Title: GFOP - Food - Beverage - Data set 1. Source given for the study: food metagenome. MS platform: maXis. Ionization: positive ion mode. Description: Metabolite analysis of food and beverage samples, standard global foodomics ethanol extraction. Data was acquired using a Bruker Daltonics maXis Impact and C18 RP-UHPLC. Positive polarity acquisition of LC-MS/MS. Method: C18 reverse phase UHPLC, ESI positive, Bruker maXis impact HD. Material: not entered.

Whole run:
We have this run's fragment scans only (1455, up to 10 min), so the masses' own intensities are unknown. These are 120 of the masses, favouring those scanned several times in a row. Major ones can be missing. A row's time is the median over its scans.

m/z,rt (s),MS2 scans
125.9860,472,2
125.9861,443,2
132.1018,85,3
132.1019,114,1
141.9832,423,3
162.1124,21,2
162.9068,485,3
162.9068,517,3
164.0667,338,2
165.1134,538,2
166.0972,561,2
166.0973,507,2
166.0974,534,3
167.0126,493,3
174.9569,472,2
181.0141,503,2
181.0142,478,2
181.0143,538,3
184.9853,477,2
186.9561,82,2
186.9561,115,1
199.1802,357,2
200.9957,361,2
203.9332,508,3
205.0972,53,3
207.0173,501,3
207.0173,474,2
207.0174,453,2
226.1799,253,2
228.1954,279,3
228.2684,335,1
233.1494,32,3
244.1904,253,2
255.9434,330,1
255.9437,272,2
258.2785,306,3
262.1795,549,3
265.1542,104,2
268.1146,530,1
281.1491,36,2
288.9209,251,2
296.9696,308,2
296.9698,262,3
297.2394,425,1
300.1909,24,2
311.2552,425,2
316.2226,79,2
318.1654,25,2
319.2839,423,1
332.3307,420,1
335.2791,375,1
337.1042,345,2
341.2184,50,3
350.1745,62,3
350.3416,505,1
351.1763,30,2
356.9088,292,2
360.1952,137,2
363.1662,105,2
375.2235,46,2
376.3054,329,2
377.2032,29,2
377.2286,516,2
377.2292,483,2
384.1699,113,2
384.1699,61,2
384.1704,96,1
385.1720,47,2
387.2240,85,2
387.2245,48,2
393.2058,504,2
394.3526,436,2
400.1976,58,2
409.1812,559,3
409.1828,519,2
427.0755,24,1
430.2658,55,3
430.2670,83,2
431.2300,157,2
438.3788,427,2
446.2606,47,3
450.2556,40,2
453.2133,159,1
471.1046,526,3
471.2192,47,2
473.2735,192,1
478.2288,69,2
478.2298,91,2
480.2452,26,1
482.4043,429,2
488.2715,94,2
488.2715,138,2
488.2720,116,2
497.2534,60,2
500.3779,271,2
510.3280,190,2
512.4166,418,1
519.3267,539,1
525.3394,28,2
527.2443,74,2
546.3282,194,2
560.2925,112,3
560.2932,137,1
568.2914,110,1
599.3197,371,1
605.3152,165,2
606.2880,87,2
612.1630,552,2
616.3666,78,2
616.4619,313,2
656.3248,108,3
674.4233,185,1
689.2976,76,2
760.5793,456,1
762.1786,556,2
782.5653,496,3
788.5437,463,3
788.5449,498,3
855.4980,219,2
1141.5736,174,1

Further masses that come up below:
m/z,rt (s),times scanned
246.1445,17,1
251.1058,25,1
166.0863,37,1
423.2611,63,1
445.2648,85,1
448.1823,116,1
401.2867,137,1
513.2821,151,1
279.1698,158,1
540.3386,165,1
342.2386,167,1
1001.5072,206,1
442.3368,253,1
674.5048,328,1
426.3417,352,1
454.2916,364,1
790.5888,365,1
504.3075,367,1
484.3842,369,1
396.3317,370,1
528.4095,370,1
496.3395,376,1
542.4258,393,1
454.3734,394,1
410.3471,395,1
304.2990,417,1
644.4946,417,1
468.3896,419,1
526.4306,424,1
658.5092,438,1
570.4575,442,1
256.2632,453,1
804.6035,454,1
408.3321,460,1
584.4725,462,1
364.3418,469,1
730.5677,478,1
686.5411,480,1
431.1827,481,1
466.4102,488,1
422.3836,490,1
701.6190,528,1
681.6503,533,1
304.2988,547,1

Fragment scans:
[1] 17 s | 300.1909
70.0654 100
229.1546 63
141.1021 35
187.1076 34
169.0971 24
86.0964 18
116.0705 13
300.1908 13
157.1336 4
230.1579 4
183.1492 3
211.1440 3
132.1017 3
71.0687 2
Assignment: [M+H]+ of C14H25N3O4; a weak lead is Ala-Pro-Ile, CCC(C)C(NC(=O)C1CCCN1C(=O)C(C)N)C(=O)O or something close to it. (p = 0.51).
Fragment ions:
- 70.0654 = C4H8N+
- 86.0964 = C5H12N+
- 116.0705 = C5H10NO2+
- 141.1021 = C7H13N2O+
- 157.1336 = C8H17N2O+
- 169.0971 = C8H13N2O2+
- 187.1076 = C8H15N2O3+
- 229.1546 = C11H21N2O3+ (C3H5NO lost)
- 300.1908 = C14H26N3O4+ (precursor)

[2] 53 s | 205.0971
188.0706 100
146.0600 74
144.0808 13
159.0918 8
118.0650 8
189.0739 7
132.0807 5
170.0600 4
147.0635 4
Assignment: C11H12N2O2, seen as [M+H]+. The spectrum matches Tryptophan, NC(Cc1c[nH]c2ccccc12)C(=O)O (MSI level 2). Ambiguous: O=C(O)CNCc1c[nH]c2ccccc12 fits too.
Fragment ions:
- 118.0650 = C8H8N+ (C3H5NO2 lost)
- 132.0807 = C9H10N+ (C2H3NO2 lost)
- 144.0808 = C10H10N+ (CH3NO2 lost)
- 146.0600 = C9H8NO+ (C2H5NO lost)
- 159.0918 = C10H11N2+ (CH2O2 lost)
- 170.0600 = C11H8NO+ (H2O + NH3 lost)
- 188.0706 = C11H10NO2+ (NH3 lost)

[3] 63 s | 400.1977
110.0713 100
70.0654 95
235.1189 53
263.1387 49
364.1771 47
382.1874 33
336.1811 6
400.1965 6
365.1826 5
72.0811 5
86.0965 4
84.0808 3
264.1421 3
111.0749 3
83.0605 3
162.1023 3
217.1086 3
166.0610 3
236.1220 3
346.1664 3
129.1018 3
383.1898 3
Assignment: Likely NC(Cc1cnc[nH]1)C(=O)N1CCCC1C(=O)NC(Cc1ccccc1)C(=O)O or a close isomer (C20H25N5O4, [M+H]+). (p = 0.77).
Fragment ions:
- 70.0654 = C4H8N+
- 72.0811 = C4H10N+
- 110.0713 = C5H8N3+
- 235.1189 = C11H15N4O2+
- 263.1387 = C14H19N2O3+
- 336.1811 = C19H22N5O+ (CH2O2 + H2O lost)
- 364.1771 = C20H22N5O2+ (2 H2O lost)
- 382.1874 = C20H24N5O3+ (H2O lost)
- 400.1965 = C20H26N5O4+ (precursor)

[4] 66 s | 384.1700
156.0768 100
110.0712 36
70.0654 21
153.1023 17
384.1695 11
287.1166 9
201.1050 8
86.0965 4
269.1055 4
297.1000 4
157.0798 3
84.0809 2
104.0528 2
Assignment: [M+H]+ of C16H25N5O4S; a weak lead is CSCCC(NC(=O)C1CCCN1)C(=O)NC(Cc1cnc[nH]1)C(=O)O or something close to it. (p = 0.53).
Fragment ions:
- 70.0654 = C4H8N+
- 86.0965 = C5H12N+
- 110.0712 = C5H8N3+
- 153.1023 = C8H13N2O+
- 156.0768 = C6H10N3O2+
- 201.1050 = C9H17N2OS+
- 287.1166 = C11H19N4O3S+ (C5H7NO lost)
- 384.1695 = C16H26N5O4S+ (precursor)
Candidates for C16H25N5O4S [M+H]+, with the chance of each:
- CSCCC(NC(=O)C1CCCN1)C(=O)NC(Cc1cnc[nH]1)C(=O)O 44%
- something else 56%

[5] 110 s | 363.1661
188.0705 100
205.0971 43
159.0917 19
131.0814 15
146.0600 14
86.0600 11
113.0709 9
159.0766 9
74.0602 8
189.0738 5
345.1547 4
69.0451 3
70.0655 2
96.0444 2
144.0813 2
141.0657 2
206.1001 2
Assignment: Likely CC(O)C(NC(=O)CN)C(=O)NC(Cc1c[nH]c2ccccc12)C(=O)O or a close isomer (C17H22N4O5, [M+H]+). (p = 0.75).
Fragment ions:
- 74.0602 = C3H8NO+
- 86.0600 = C4H8NO+
- 113.0709 = C5H9N2O+
- 131.0814 = C5H11N2O2+
- 146.0600 = C9H8NO+
- 159.0766 = C6H11N2O3+
- 159.0917 = C10H11N2+
- 188.0705 = C11H10NO2+
- 205.0971 = C11H13N2O2+
- 345.1547 = C17H21N4O4+ (H2O lost)

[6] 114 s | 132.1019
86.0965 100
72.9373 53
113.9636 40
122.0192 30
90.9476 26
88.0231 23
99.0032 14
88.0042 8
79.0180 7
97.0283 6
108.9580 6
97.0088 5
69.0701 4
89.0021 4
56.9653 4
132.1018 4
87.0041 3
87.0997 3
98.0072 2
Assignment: [M+H]+ of C6H13NO2; a weak lead is Leucine, CC(C)CC(N)C(=O)O or something close to it. Much of the strong signal is not assigned to this ion.

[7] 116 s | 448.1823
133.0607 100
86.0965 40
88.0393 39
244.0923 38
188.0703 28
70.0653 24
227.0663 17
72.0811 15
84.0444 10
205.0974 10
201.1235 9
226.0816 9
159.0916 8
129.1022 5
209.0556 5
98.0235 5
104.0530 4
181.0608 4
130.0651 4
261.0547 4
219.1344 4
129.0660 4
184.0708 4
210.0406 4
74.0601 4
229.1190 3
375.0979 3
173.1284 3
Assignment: [M+H]+ of C20H25N5O7; a weak lead is NC(=O)CCC(NC(=O)C(N)CC(=O)O)C(=O)NC(Cc1c[nH]c2ccccc12)C(=O)O or something close to it. (p = 0.61).
Fragment ions:
- 70.0653 = C4H8N+
- 72.0811 = C4H10N+
- 84.0444 = C4H6NO+
- 86.0965 = C5H12N+
- 88.0393 = C3H6NO2+
- 98.0235 = C4H4NO2+
- 129.1022 = C6H13N2O+
- 130.0651 = C9H8N+
- 133.0607 = C4H9N2O3+
- 159.0916 = C10H11N2+
- 181.0608 = C8H9N2O3+
- 188.0703 = C11H10NO2+
- 201.1235 = C9H17N2O3+
- 205.0974 = C11H13N2O2+
- 209.0556 = C9H9N2O4+
- 226.0816 = C9H12N3O4+
- 227.0663 = C9H11N2O5+
- 244.0923 = C9H14N3O5+
- 261.0547 = C17H9O3+

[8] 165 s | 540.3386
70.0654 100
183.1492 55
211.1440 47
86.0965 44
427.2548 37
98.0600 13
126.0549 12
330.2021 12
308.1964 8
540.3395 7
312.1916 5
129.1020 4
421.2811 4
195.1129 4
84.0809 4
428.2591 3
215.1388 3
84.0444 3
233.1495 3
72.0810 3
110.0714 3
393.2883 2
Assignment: [M+H]+ of C26H45N5O7; a weak lead is CCC(C)C(N)C(=O)N1CCCC1C(=O)N1CCCC1C(=O)NC(CC(C)C)C(=O)NC(C(=O)O)C(C)O or something close to it. (p = 0.52).
Fragment ions:
- 70.0654 = C4H8N+
- 86.0965 = C5H12N+
- 98.0600 = C5H8NO+
- 126.0549 = C6H8NO2+
- 129.1020 = C6H13N2O+
- 183.1492 = C10H19N2O+
- 211.1440 = C11H19N2O2+
- 308.1964 = C16H26N3O3+
- 312.1916 = C15H26N3O4+
- 330.2021 = C15H28N3O5+
- 421.2811 = C22H37N4O4+
- 427.2548 = C20H35N4O6+
- 540.3395 = C26H46N5O7+ (precursor)
Candidates for C26H45N5O7 [M+H]+, with the chance of each:
- CCC(C)C(N)C(=O)N1CCCC1C(=O)N1CCCC1C(=O)NC(CC(C)C)C(=O)NC(C(=O)O)C(C)O 28%
- CCC(C)C(N)C(=O)N1CCCC1C(=O)N1CCCC1C(=O)NC(C(=O)NC(C(=O)O)C(C)O)C(C)CC (in silico) 3%
- CC(C)CC(N)C(=O)N1CCCC1C(=O)N1CCCC1C(=O)NC(CC(C)C)C(=O)NC(C(=O)O)C(C)O (in silico) 3%
- something else 66%

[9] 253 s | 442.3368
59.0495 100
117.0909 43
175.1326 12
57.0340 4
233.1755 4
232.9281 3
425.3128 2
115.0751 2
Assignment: Likely PPG (7), CC(O)COC(C)COC(C)COC(C)COC(C)COC(C)COC(C)CO (C21H44O8, [M+NH4]+). (p = 0.86).
Fragment ions:
- 57.0340 = C3H5O+
- 59.0495 = C3H7O+
- 117.0909 = C6H13O2+
- 175.1326 = C9H19O3+
- 233.1755 = C12H25O4+
Candidates for C21H44O8 [M+NH4]+, with the chance of each:
- PPG (7), CC(O)COC(C)COC(C)COC(C)COC(C)COC(C)COC(C)CO 86%
- CC(O)COCC(C)OCC(C)OCC(C)OCC(C)OCC(C)OCC(C)O 3%
- something else 11%

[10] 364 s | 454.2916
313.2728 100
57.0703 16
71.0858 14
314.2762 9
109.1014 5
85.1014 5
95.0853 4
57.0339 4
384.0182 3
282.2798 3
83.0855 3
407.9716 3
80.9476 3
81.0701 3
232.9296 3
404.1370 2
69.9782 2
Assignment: [M+H]+ of LPE 16:0, C21H44NO7P (rule-based lipid annotation). The spectrum gives chain length, not branching or attachment site.
Fragment ions:
- 57.0703 = C4H9+
- 71.0858 = C5H11+
- 85.1014 = C6H13+
- 95.0853 = C7H11+
- 109.1014 = C8H13+
- 313.2728 = C19H37O3+

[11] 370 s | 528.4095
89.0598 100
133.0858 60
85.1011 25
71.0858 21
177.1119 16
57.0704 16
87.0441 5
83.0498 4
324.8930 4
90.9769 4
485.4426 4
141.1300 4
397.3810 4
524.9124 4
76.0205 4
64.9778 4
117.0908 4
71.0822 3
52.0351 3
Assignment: [M+NH4]+ of C26H54O9; a weak lead is CCCCCCCCCCOCCOCCOCCOCCOCCOCCOCCOCCO or something close to it. (p = 0.68). Class: Organooxygen compounds.
Fragment ions:
- 57.0704 = C4H9+
- 71.0858 = C5H11+
- 83.0498 = C5H7O+
- 85.1011 = C6H13+
- 87.0441 = C4H7O2+
- 89.0598 = C4H9O2+
- 133.0858 = C6H13O3+
- 177.1119 = C8H17O4+

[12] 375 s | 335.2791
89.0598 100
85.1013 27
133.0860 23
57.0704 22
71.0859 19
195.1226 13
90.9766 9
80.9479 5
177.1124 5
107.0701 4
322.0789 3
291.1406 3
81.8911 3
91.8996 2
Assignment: [M+H]+ of C18H38O5; a weak lead is 2-[2-[2-(2-decoxyethoxy)ethoxy]ethoxy]ethanol, CCCCCCCCCCOCCOCCOCCOCCO or something close to it. (p = 0.69).
Fragment ions:
- 57.0704 = C4H9+
- 71.0859 = C5H11+
- 85.1013 = C6H13+
- 107.0701 = C4H11O3+
- 195.1226 = C8H19O5+

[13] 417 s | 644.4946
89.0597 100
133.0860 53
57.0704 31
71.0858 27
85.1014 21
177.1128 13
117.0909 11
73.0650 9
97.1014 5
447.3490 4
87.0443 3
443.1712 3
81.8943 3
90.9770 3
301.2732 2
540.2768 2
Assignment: [M+NH4]+ of C32H66O11; a weak lead is CCCCCCCCCCCCOCCOCCOCCOCCOCCOCCOCCOCCOCCOCCO or something close to it. (p = 0.53).
Fragment ions:
- 57.0704 = C4H9+
- 71.0858 = C5H11+
- 73.0650 = C4H9O+
- 85.1014 = C6H13+
- 89.0597 = C4H9O2+
- 97.1014 = C7H13+
- 117.0909 = C6H13O2+
- 133.0860 = C6H13O3+
- 177.1128 = C8H17O4+

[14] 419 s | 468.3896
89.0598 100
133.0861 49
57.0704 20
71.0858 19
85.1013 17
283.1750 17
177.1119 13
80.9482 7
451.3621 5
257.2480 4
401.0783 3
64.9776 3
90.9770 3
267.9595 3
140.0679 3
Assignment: [M+NH4]+ of C24H50O7; a weak lead is Hexaethylene glycol monododecyl ether, CCCCCCCCCCCCOCCOCCOCCOCCOCCOCCO or something close to it. (p = 0.56). Class: Organooxygen compounds.
Fragment ions:
- 57.0704 = C4H9+
- 71.0858 = C5H11+
- 85.1013 = C6H13+
- 283.1750 = C12H27O7+
- 451.3621 = C24H51O7+ (NH3 lost)

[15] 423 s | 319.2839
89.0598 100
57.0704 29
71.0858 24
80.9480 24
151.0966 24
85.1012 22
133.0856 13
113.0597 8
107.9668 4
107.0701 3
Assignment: Putatively Triethylene Glycol Monododecyl Ether (C18H38O4, [M+H]+): CCCCCCCCCCCCOCCOCCOCCO Chain, branch and double-bond positions are not determined.
Fragment ions:
- 57.0704 = C4H9+
- 71.0858 = C5H11+
- 85.1012 = C6H13+
- 107.0701 = C4H11O3+
- 151.0966 = C6H15O4+

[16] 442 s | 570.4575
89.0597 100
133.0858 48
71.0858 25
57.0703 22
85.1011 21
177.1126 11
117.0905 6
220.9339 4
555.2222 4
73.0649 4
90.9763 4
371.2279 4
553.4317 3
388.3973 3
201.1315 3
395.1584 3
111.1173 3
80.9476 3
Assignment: [M+NH4]+ of C29H60O9; a weak lead is CCCCCCCCCCCCCOCCOCCOCCOCCOCCOCCOCCOCCO or something close to it. (p = 0.54).
Fragment ions:
- 57.0703 = C4H9+
- 71.0858 = C5H11+
- 85.1011 = C6H13+
- 89.0597 = C4H9O2+
- 117.0905 = C6H13O2+
- 133.0858 = C6H13O3+
- 177.1126 = C8H17O4+

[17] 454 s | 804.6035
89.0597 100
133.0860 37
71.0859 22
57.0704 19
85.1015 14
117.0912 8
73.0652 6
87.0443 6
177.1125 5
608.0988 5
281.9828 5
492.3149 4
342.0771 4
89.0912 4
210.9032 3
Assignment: [M+NH4]+ of C40H82O14; a weak lead is CCCCCCCCCCCCCCOCCOCCOCCOCCOCCOCCOCCOCCOCCOCCOCCOCCOCCO or something close to it. (p = 0.51).
Fragment ions:
- 57.0704 = C4H9+
- 71.0859 = C5H11+
- 73.0652 = C4H9O+
- 85.1015 = C6H13+
- 87.0443 = C4H7O2+
- 89.0597 = C4H9O2+
- 117.0912 = C6H13O2+
- 133.0860 = C6H13O3+
- 177.1125 = C8H17O4+

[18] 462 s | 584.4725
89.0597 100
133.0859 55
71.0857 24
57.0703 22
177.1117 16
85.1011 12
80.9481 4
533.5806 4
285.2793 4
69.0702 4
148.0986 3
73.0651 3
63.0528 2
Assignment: [M+NH4]+ of C30H62O9; a weak lead is CCCCCCCCCCCCCCOCCOCCOCCOCCOCCOCCOCCOCCO or something close to it. (p = 0.60).
Fragment ions:
- 57.0703 = C4H9+
- 71.0857 = C5H11+
- 85.1011 = C6H13+
- 89.0597 = C4H9O2+
- 133.0859 = C6H13O3+
- 177.1117 = C8H17O4+

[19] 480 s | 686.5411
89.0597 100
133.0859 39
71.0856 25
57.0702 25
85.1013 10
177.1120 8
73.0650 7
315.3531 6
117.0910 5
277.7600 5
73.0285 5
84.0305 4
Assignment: [M+NH4]+ of C35H72O11; a weak lead is CCCCCCCCCCCCCCCOCCOCCOCCOCCOCCOCCOCCOCCOCCOCCO or something close to it. (p = 0.52).
Fragment ions:
- 57.0702 = C4H9+
- 71.0856 = C5H11+
- 73.0285 = C3H5O2+
- 73.0650 = C4H9O+
- 85.1013 = C6H13+
- 89.0597 = C4H9O2+
- 117.0910 = C6H13O2+
- 133.0859 = C6H13O3+
- 177.1120 = C8H17O4+
Candidates for C35H72O11 [M+NH4]+, with the chance of each:
- CCCCCCCCCCCCCCCOCCOCCOCCOCCOCCOCCOCCOCCOCCOCCO 40%
- something else 60%

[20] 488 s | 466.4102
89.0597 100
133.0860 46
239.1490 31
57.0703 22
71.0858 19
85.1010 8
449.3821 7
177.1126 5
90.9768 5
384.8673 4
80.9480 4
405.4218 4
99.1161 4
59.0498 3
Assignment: [M+NH4]+ of C25H52O6; a weak lead is CCCCCCCCCCCCCCCOCCOCCOCCOCCOCCO or something close to it. (p = 0.58).
Fragment ions:
- 57.0703 = C4H9+
- 71.0858 = C5H11+
- 85.1010 = C6H13+
- 239.1490 = C10H23O6+
- 449.3821 = C25H53O6+ (NH3 lost)

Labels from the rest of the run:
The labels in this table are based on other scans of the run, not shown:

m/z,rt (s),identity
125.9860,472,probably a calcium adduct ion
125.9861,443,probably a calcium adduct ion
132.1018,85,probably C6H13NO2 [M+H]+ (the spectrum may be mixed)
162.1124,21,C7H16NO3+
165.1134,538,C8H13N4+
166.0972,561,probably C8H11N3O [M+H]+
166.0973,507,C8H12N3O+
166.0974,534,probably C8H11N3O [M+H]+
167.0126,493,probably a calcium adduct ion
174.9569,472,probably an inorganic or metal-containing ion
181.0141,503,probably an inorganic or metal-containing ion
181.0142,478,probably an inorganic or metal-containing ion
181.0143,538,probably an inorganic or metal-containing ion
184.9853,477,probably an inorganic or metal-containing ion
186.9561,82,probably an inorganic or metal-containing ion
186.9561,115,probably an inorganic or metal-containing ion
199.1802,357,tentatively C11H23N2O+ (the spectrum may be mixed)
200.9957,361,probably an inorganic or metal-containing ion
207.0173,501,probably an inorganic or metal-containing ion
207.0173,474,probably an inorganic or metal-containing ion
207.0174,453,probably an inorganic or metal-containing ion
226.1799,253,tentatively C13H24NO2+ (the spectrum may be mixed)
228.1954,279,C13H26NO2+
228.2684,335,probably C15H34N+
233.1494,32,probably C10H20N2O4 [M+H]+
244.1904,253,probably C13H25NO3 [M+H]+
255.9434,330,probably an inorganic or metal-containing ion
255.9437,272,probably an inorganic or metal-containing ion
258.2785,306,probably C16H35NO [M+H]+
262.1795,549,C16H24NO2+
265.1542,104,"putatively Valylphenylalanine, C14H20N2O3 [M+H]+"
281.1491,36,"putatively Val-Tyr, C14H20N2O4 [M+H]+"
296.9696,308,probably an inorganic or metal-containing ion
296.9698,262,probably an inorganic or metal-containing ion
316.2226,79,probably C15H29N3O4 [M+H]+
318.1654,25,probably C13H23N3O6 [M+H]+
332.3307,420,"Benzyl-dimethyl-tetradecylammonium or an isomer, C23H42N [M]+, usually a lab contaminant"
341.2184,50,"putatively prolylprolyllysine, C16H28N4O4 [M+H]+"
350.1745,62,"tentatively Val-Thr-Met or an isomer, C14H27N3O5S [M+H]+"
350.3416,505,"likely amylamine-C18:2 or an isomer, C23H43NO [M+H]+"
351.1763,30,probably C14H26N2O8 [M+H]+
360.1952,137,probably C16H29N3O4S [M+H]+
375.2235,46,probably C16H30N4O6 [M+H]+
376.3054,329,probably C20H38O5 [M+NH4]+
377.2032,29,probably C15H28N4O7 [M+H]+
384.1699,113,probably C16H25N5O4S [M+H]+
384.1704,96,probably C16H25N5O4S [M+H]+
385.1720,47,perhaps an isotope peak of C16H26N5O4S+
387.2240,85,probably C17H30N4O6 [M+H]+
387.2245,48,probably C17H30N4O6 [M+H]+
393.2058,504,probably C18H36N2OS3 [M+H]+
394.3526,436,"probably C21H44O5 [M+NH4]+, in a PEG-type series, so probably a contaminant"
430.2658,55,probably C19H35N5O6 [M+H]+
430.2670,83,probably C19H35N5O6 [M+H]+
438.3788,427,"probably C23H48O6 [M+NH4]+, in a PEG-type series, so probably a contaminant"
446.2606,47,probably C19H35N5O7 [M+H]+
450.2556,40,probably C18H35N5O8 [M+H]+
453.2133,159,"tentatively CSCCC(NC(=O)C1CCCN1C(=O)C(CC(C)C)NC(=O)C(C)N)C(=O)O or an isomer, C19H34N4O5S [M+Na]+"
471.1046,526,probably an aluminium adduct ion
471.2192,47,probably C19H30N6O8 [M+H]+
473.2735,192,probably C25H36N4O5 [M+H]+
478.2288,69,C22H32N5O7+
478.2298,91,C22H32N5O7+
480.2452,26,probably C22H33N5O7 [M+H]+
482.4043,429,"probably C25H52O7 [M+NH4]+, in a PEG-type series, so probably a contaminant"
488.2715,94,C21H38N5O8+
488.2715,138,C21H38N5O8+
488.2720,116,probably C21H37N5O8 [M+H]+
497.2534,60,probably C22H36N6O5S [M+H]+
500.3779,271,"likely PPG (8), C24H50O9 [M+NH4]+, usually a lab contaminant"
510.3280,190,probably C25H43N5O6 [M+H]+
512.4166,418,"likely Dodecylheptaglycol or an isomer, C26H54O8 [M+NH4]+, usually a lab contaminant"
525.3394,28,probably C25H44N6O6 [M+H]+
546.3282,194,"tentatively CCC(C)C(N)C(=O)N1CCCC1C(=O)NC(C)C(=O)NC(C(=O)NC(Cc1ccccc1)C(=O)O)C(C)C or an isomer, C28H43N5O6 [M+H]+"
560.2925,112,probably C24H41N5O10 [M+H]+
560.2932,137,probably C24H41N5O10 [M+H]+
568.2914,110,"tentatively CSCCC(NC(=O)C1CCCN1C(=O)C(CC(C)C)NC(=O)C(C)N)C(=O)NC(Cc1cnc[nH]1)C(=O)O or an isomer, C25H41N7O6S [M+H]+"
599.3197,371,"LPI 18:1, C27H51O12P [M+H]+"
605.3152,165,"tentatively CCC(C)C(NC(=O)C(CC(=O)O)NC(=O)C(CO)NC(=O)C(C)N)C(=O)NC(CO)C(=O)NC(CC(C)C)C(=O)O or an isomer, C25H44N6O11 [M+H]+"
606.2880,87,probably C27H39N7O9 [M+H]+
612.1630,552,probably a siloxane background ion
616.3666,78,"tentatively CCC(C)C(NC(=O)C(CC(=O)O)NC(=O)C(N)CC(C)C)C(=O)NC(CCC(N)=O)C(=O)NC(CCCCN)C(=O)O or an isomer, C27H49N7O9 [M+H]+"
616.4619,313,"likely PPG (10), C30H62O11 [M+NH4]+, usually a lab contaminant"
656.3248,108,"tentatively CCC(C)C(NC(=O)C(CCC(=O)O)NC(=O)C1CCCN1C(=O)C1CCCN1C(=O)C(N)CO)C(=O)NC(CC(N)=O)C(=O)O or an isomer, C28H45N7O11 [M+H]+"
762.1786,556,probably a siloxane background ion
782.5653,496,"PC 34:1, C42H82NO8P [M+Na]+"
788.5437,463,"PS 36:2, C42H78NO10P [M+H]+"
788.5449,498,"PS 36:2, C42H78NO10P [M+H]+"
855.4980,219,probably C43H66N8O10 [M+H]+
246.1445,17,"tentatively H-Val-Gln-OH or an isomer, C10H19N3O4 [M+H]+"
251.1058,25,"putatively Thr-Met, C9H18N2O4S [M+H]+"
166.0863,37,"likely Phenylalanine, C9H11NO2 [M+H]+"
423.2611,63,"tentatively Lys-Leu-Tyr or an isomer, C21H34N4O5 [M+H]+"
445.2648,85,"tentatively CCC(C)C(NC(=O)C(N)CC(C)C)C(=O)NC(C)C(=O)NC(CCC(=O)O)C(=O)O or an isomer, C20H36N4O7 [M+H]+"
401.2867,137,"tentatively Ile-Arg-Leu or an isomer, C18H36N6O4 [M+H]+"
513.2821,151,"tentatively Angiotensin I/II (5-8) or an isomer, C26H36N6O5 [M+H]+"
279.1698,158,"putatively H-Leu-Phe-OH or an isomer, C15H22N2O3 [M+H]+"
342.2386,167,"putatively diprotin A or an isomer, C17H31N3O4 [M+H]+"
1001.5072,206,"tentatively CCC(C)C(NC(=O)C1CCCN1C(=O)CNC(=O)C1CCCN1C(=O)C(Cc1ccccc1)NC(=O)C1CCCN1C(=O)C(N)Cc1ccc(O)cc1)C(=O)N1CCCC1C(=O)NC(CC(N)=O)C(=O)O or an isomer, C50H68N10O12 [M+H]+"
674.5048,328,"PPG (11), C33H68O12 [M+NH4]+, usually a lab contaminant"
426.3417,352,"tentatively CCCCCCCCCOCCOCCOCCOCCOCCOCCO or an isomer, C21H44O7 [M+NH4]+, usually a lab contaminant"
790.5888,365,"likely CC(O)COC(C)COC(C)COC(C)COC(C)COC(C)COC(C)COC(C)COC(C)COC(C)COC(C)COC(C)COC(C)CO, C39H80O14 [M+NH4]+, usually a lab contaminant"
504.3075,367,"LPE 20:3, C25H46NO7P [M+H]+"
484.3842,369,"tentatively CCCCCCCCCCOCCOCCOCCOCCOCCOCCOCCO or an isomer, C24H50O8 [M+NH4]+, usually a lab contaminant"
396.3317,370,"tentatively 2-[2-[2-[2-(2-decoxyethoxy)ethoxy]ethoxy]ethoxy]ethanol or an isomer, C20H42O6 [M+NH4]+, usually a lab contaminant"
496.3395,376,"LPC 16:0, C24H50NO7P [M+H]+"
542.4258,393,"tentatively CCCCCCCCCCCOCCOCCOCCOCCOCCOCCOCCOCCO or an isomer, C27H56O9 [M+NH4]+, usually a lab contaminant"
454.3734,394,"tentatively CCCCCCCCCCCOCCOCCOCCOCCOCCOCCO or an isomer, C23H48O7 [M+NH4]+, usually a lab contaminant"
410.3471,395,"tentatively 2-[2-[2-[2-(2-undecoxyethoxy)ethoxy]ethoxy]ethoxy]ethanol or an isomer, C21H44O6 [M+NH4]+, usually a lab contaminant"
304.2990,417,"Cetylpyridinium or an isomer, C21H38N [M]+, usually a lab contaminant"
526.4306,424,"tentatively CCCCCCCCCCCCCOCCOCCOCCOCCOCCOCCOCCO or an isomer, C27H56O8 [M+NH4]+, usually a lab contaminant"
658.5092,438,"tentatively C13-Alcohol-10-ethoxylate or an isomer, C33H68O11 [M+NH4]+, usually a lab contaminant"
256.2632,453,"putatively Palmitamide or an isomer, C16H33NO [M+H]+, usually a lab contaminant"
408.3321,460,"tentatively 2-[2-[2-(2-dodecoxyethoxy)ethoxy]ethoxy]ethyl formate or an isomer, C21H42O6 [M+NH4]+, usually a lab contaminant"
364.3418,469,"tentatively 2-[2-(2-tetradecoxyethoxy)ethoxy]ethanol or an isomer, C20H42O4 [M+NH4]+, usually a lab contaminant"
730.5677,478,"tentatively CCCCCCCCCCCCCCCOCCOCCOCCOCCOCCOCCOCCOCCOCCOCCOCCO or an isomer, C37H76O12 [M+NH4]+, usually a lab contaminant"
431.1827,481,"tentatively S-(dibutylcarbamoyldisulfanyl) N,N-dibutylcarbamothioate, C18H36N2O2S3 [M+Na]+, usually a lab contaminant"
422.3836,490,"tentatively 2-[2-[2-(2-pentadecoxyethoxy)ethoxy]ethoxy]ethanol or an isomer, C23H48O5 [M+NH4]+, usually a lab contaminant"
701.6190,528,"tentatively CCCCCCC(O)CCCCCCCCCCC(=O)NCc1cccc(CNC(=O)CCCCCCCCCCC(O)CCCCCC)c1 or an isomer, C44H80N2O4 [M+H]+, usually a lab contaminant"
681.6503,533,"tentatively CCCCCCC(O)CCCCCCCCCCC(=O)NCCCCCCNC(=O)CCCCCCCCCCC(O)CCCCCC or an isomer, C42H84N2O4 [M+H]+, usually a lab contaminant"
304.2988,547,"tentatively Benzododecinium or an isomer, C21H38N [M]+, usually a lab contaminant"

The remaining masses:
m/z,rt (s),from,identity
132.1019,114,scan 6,"tentatively Leucine or an isomer, C6H13NO2 [M+H]+ (the spectrum may be mixed)"
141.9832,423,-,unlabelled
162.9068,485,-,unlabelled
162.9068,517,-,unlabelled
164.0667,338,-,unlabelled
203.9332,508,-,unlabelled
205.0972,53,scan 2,"putatively Tryptophan or an isomer, C11H12N2O2 [M+H]+"
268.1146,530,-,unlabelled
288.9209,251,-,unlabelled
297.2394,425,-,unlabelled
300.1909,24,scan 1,"tentatively Ala-Pro-Ile or an isomer, C14H25N3O4 [M+H]+"
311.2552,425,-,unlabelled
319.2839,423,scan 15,"putatively Triethylene Glycol Monododecyl Ether or an isomer, C18H38O4 [M+H]+, usually a lab contaminant"
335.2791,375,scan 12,"tentatively 2-[2-[2-(2-decoxyethoxy)ethoxy]ethoxy]ethanol or an isomer, C18H38O5 [M+H]+, usually a lab contaminant"
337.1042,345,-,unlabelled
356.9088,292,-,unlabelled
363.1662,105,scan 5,"likely CC(O)C(NC(=O)CN)C(=O)NC(Cc1c[nH]c2ccccc12)C(=O)O or an isomer, C17H22N4O5 [M+H]+"
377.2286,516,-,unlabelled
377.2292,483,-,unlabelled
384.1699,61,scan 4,"tentatively CSCCC(NC(=O)C1CCCN1)C(=O)NC(Cc1cnc[nH]1)C(=O)O or an isomer, C16H25N5O4S [M+H]+"
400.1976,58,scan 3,"likely NC(Cc1cnc[nH]1)C(=O)N1CCCC1C(=O)NC(Cc1ccccc1)C(=O)O or an isomer, C20H25N5O4 [M+H]+"
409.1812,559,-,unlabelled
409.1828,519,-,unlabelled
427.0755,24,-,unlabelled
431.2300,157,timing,probably [M+H]+ of the molecule that gives 453.2133 (C19H34N4O5S)
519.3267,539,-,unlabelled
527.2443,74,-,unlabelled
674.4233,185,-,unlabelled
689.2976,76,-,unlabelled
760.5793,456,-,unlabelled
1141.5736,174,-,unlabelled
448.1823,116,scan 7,"tentatively NC(=O)CCC(NC(=O)C(N)CC(=O)O)C(=O)NC(Cc1c[nH]c2ccccc12)C(=O)O or an isomer, C20H25N5O7 [M+H]+"
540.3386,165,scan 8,"tentatively CCC(C)C(N)C(=O)N1CCCC1C(=O)N1CCCC1C(=O)NC(CC(C)C)C(=O)NC(C(=O)O)C(C)O or an isomer, C26H45N5O7 [M+H]+"
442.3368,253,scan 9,"likely PPG (7), C21H44O8 [M+NH4]+, usually a lab contaminant"
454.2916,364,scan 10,"LPE 16:0, C21H44NO7P [M+H]+"
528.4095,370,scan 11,"tentatively CCCCCCCCCCOCCOCCOCCOCCOCCOCCOCCOCCO or an isomer, C26H54O9 [M+NH4]+, usually a lab contaminant"
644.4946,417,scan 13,"tentatively CCCCCCCCCCCCOCCOCCOCCOCCOCCOCCOCCOCCOCCOCCO or an isomer, C32H66O11 [M+NH4]+, usually a lab contaminant"
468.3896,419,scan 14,"tentatively Hexaethylene glycol monododecyl ether or an isomer, C24H50O7 [M+NH4]+, usually a lab contaminant"
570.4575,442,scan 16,"tentatively CCCCCCCCCCCCCOCCOCCOCCOCCOCCOCCOCCOCCO or an isomer, C29H60O9 [M+NH4]+, usually a lab contaminant"
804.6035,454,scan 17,"tentatively CCCCCCCCCCCCCCOCCOCCOCCOCCOCCOCCOCCOCCOCCOCCOCCOCCOCCO or an isomer, C40H82O14 [M+NH4]+, usually a lab contaminant"
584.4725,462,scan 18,"tentatively CCCCCCCCCCCCCCOCCOCCOCCOCCOCCOCCOCCOCCO or an isomer, C30H62O9 [M+NH4]+, usually a lab contaminant"
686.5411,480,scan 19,"tentatively CCCCCCCCCCCCCCCOCCOCCOCCOCCOCCOCCOCCOCCOCCOCCO or an isomer, C35H72O11 [M+NH4]+, usually a lab contaminant"
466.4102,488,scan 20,"tentatively CCCCCCCCCCCCCCCOCCOCCOCCOCCOCCO or an isomer, C25H52O6 [M+NH4]+, usually a lab contaminant"

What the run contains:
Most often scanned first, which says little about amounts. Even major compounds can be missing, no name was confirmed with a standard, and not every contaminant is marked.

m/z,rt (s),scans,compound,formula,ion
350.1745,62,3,tentatively Val-Thr-Met or an isomer,C14H27N3O5S,[M+H]+
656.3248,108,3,tentatively CCC(C)C(NC(=O)C(CCC(=O)O)NC(=O)C1CCCN1C(=O)C1CCCN1C(=O)C(N)CO)C(=O)NC(CC(N)=O)C(=O)O or an isomer,C28H45N7O11,[M+H]+
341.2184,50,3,putatively prolylprolyllysine,C16H28N4O4,[M+H]+
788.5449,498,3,PS 36:2,C42H78NO10P,[M+H]+
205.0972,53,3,putatively Tryptophan or an isomer,C11H12N2O2,[M+H]+
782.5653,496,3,PC 34:1,C42H82NO8P,[M+Na]+
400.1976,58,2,likely NC(Cc1cnc[nH]1)C(=O)N1CCCC1C(=O)NC(Cc1ccccc1)C(=O)O or an isomer,C20H25N5O4,[M+H]+
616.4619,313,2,"likely PPG (10), usually a lab contaminant",C30H62O11,[M+NH4]+
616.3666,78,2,tentatively CCC(C)C(NC(=O)C(CC(=O)O)NC(=O)C(N)CC(C)C)C(=O)NC(CCC(N)=O)C(=O)NC(CCCCN)C(=O)O or an isomer,C27H49N7O9,[M+H]+
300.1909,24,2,tentatively Ala-Pro-Ile or an isomer,C14H25N3O4,[M+H]+
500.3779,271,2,"likely PPG (8), usually a lab contaminant",C24H50O9,[M+NH4]+
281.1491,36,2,putatively Val-Tyr,C14H20N2O4,[M+H]+
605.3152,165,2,tentatively CCC(C)C(NC(=O)C(CC(=O)O)NC(=O)C(CO)NC(=O)C(C)N)C(=O)NC(CO)C(=O)NC(CC(C)C)C(=O)O or an isomer,C25H44N6O11,[M+H]+
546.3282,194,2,tentatively CCC(C)C(N)C(=O)N1CCCC1C(=O)NC(C)C(=O)NC(C(=O)NC(Cc1ccccc1)C(=O)O)C(C)C or an isomer,C28H43N5O6,[M+H]+
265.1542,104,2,putatively Valylphenylalanine,C14H20N2O3,[M+H]+
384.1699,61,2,tentatively CSCCC(NC(=O)C1CCCN1)C(=O)NC(Cc1cnc[nH]1)C(=O)O or an isomer,C16H25N5O4S,[M+H]+
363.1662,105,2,likely CC(O)C(NC(=O)CN)C(=O)NC(Cc1c[nH]c2ccccc12)C(=O)O or an isomer,C17H22N4O5,[M+H]+
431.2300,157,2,tentatively CSCCC(NC(=O)C1CCCN1C(=O)C(CC(C)C)NC(=O)C(C)N)C(=O)O or an isomer,C19H34N4O5S,probably [M+H]+
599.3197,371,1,LPI 18:1,C27H51O12P,[M+H]+
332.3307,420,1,"Benzyl-dimethyl-tetradecylammonium or an isomer, usually a lab contaminant",C23H42N,[M]+
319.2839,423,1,"putatively Triethylene Glycol Monododecyl Ether or an isomer, usually a lab contaminant",C18H38O4,[M+H]+
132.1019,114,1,tentatively Leucine or an isomer (the spectrum may be mixed),C6H13NO2,[M+H]+
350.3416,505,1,likely amylamine-C18:2 or an isomer,C23H43NO,[M+H]+
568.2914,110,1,tentatively CSCCC(NC(=O)C1CCCN1C(=O)C(CC(C)C)NC(=O)C(C)N)C(=O)NC(Cc1cnc[nH]1)C(=O)O or an isomer,C25H41N7O6S,[M+H]+
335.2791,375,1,"tentatively 2-[2-[2-(2-decoxyethoxy)ethoxy]ethoxy]ethanol or an isomer, usually a lab contaminant",C18H38O5,[M+H]+
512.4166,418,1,"likely Dodecylheptaglycol or an isomer, usually a lab contaminant",C26H54O8,[M+NH4]+
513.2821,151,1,tentatively Angiotensin I/II (5-8) or an isomer,C26H36N6O5,[M+H]+
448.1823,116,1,tentatively NC(=O)CCC(NC(=O)C(N)CC(=O)O)C(=O)NC(Cc1c[nH]c2ccccc12)C(=O)O or an isomer,C20H25N5O7,[M+H]+
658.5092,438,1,"tentatively C13-Alcohol-10-ethoxylate or an isomer, usually a lab contaminant",C33H68O11,[M+NH4]+
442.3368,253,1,"likely PPG (7), usually a lab contaminant",C21H44O8,[M+NH4]+
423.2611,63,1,tentatively Lys-Leu-Tyr or an isomer,C21H34N4O5,[M+H]+
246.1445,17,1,tentatively H-Val-Gln-OH or an isomer,C10H19N3O4,[M+H]+
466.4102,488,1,"tentatively CCCCCCCCCCCCCCCOCCOCCOCCOCCOCCO or an isomer, usually a lab contaminant",C25H52O6,[M+NH4]+
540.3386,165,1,tentatively CCC(C)C(N)C(=O)N1CCCC1C(=O)N1CCCC1C(=O)NC(CC(C)C)C(=O)NC(C(=O)O)C(C)O or an isomer,C26H45N5O7,[M+H]+
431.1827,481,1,"tentatively S-(dibutylcarbamoyldisulfanyl) N,N-dibutylcarbamothioate, usually a lab contaminant",C18H36N2O2S3,[M+Na]+
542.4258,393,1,"tentatively CCCCCCCCCCCOCCOCCOCCOCCOCCOCCOCCOCCO or an isomer, usually a lab contaminant",C27H56O9,[M+NH4]+
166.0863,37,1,likely Phenylalanine,C9H11NO2,[M+H]+
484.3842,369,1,"tentatively CCCCCCCCCCOCCOCCOCCOCCOCCOCCOCCO or an isomer, usually a lab contaminant",C24H50O8,[M+NH4]+
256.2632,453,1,"putatively Palmitamide or an isomer, usually a lab contaminant",C16H33NO,[M+H]+
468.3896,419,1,"tentatively Hexaethylene glycol monododecyl ether or an isomer, usually a lab contaminant",C24H50O7,[M+NH4]+
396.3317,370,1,"tentatively 2-[2-[2-[2-(2-decoxyethoxy)ethoxy]ethoxy]ethoxy]ethanol or an isomer, usually a lab contaminant",C20H42O6,[M+NH4]+
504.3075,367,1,LPE 20:3,C25H46NO7P,[M+H]+
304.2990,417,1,"Cetylpyridinium or an isomer, usually a lab contaminant",C21H38N,[M]+
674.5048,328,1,"PPG (11), usually a lab contaminant",C33H68O12,[M+NH4]+
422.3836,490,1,"tentatively 2-[2-[2-(2-pentadecoxyethoxy)ethoxy]ethoxy]ethanol or an isomer, usually a lab contaminant",C23H48O5,[M+NH4]+
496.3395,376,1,LPC 16:0,C24H50NO7P,[M+H]+
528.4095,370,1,"tentatively CCCCCCCCCCOCCOCCOCCOCCOCCOCCOCCOCCO or an isomer, usually a lab contaminant",C26H54O9,[M+NH4]+
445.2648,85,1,tentatively CCC(C)C(NC(=O)C(N)CC(C)C)C(=O)NC(C)C(=O)NC(CCC(=O)O)C(=O)O or an isomer,C20H36N4O7,[M+H]+
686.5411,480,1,"tentatively CCCCCCCCCCCCCCCOCCOCCOCCOCCOCCOCCOCCOCCOCCOCCO or an isomer, usually a lab contaminant",C35H72O11,[M+NH4]+
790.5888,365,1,"likely CC(O)COC(C)COC(C)COC(C)COC(C)COC(C)COC(C)COC(C)COC(C)COC(C)COC(C)COC(C)COC(C)CO, usually a lab contaminant",C39H80O14,[M+NH4]+
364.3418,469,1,"tentatively 2-[2-(2-tetradecoxyethoxy)ethoxy]ethanol or an isomer, usually a lab contaminant",C20H42O4,[M+NH4]+
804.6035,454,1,"tentatively CCCCCCCCCCCCCCOCCOCCOCCOCCOCCOCCOCCOCCOCCOCCOCCOCCOCCO or an isomer, usually a lab contaminant",C40H82O14,[M+NH4]+
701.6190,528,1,"tentatively CCCCCCC(O)CCCCCCCCCCC(=O)NCc1cccc(CNC(=O)CCCCCCCCCCC(O)CCCCCC)c1 or an isomer, usually a lab contaminant",C44H80N2O4,[M+H]+
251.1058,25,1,putatively Thr-Met,C9H18N2O4S,[M+H]+
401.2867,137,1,tentatively Ile-Arg-Leu or an isomer,C18H36N6O4,[M+H]+
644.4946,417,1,"tentatively CCCCCCCCCCCCOCCOCCOCCOCCOCCOCCOCCOCCOCCOCCO or an isomer, usually a lab contaminant",C32H66O11,[M+NH4]+
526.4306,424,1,"tentatively CCCCCCCCCCCCCOCCOCCOCCOCCOCCOCCOCCO or an isomer, usually a lab contaminant",C27H56O8,[M+NH4]+
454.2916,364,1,LPE 16:0,C21H44NO7P,[M+H]+
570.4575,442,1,"tentatively CCCCCCCCCCCCCOCCOCCOCCOCCOCCOCCOCCOCCO or an isomer, usually a lab contaminant",C29H60O9,[M+NH4]+
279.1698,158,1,putatively H-Leu-Phe-OH or an isomer,C15H22N2O3,[M+H]+
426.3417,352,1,"tentatively CCCCCCCCCOCCOCCOCCOCCOCCOCCO or an isomer, usually a lab contaminant",C21H44O7,[M+NH4]+
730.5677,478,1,"tentatively CCCCCCCCCCCCCCCOCCOCCOCCOCCOCCOCCOCCOCCOCCOCCOCCO or an isomer, usually a lab contaminant",C37H76O12,[M+NH4]+
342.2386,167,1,putatively diprotin A or an isomer,C17H31N3O4,[M+H]+
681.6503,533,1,"tentatively CCCCCCC(O)CCCCCCCCCCC(=O)NCCCCCCNC(=O)CCCCCCCCCCC(O)CCCCCC or an isomer, usually a lab contaminant",C42H84N2O4,[M+H]+
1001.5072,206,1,tentatively CCC(C)C(NC(=O)C1CCCN1C(=O)CNC(=O)C1CCCN1C(=O)C(Cc1ccccc1)NC(=O)C1CCCN1C(=O)C(N)Cc1ccc(O)cc1)C(=O)N1CCCC1C(=O)NC(CC(N)=O)C(=O)O or an isomer,C50H68N10O12,[M+H]+
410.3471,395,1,"tentatively 2-[2-[2-[2-(2-undecoxyethoxy)ethoxy]ethoxy]ethoxy]ethanol or an isomer, usually a lab contaminant",C21H44O6,[M+NH4]+
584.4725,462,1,"tentatively CCCCCCCCCCCCCCOCCOCCOCCOCCOCCOCCOCCOCCO or an isomer, usually a lab contaminant",C30H62O9,[M+NH4]+
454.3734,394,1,"tentatively CCCCCCCCCCCOCCOCCOCCOCCOCCOCCO or an isomer, usually a lab contaminant",C23H48O7,[M+NH4]+
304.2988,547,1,"tentatively Benzododecinium or an isomer, usually a lab contaminant",C21H38N,[M]+
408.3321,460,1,"tentatively 2-[2-[2-(2-dodecoxyethoxy)ethoxy]ethoxy]ethyl formate or an isomer, usually a lab contaminant",C21H42O6,[M+NH4]+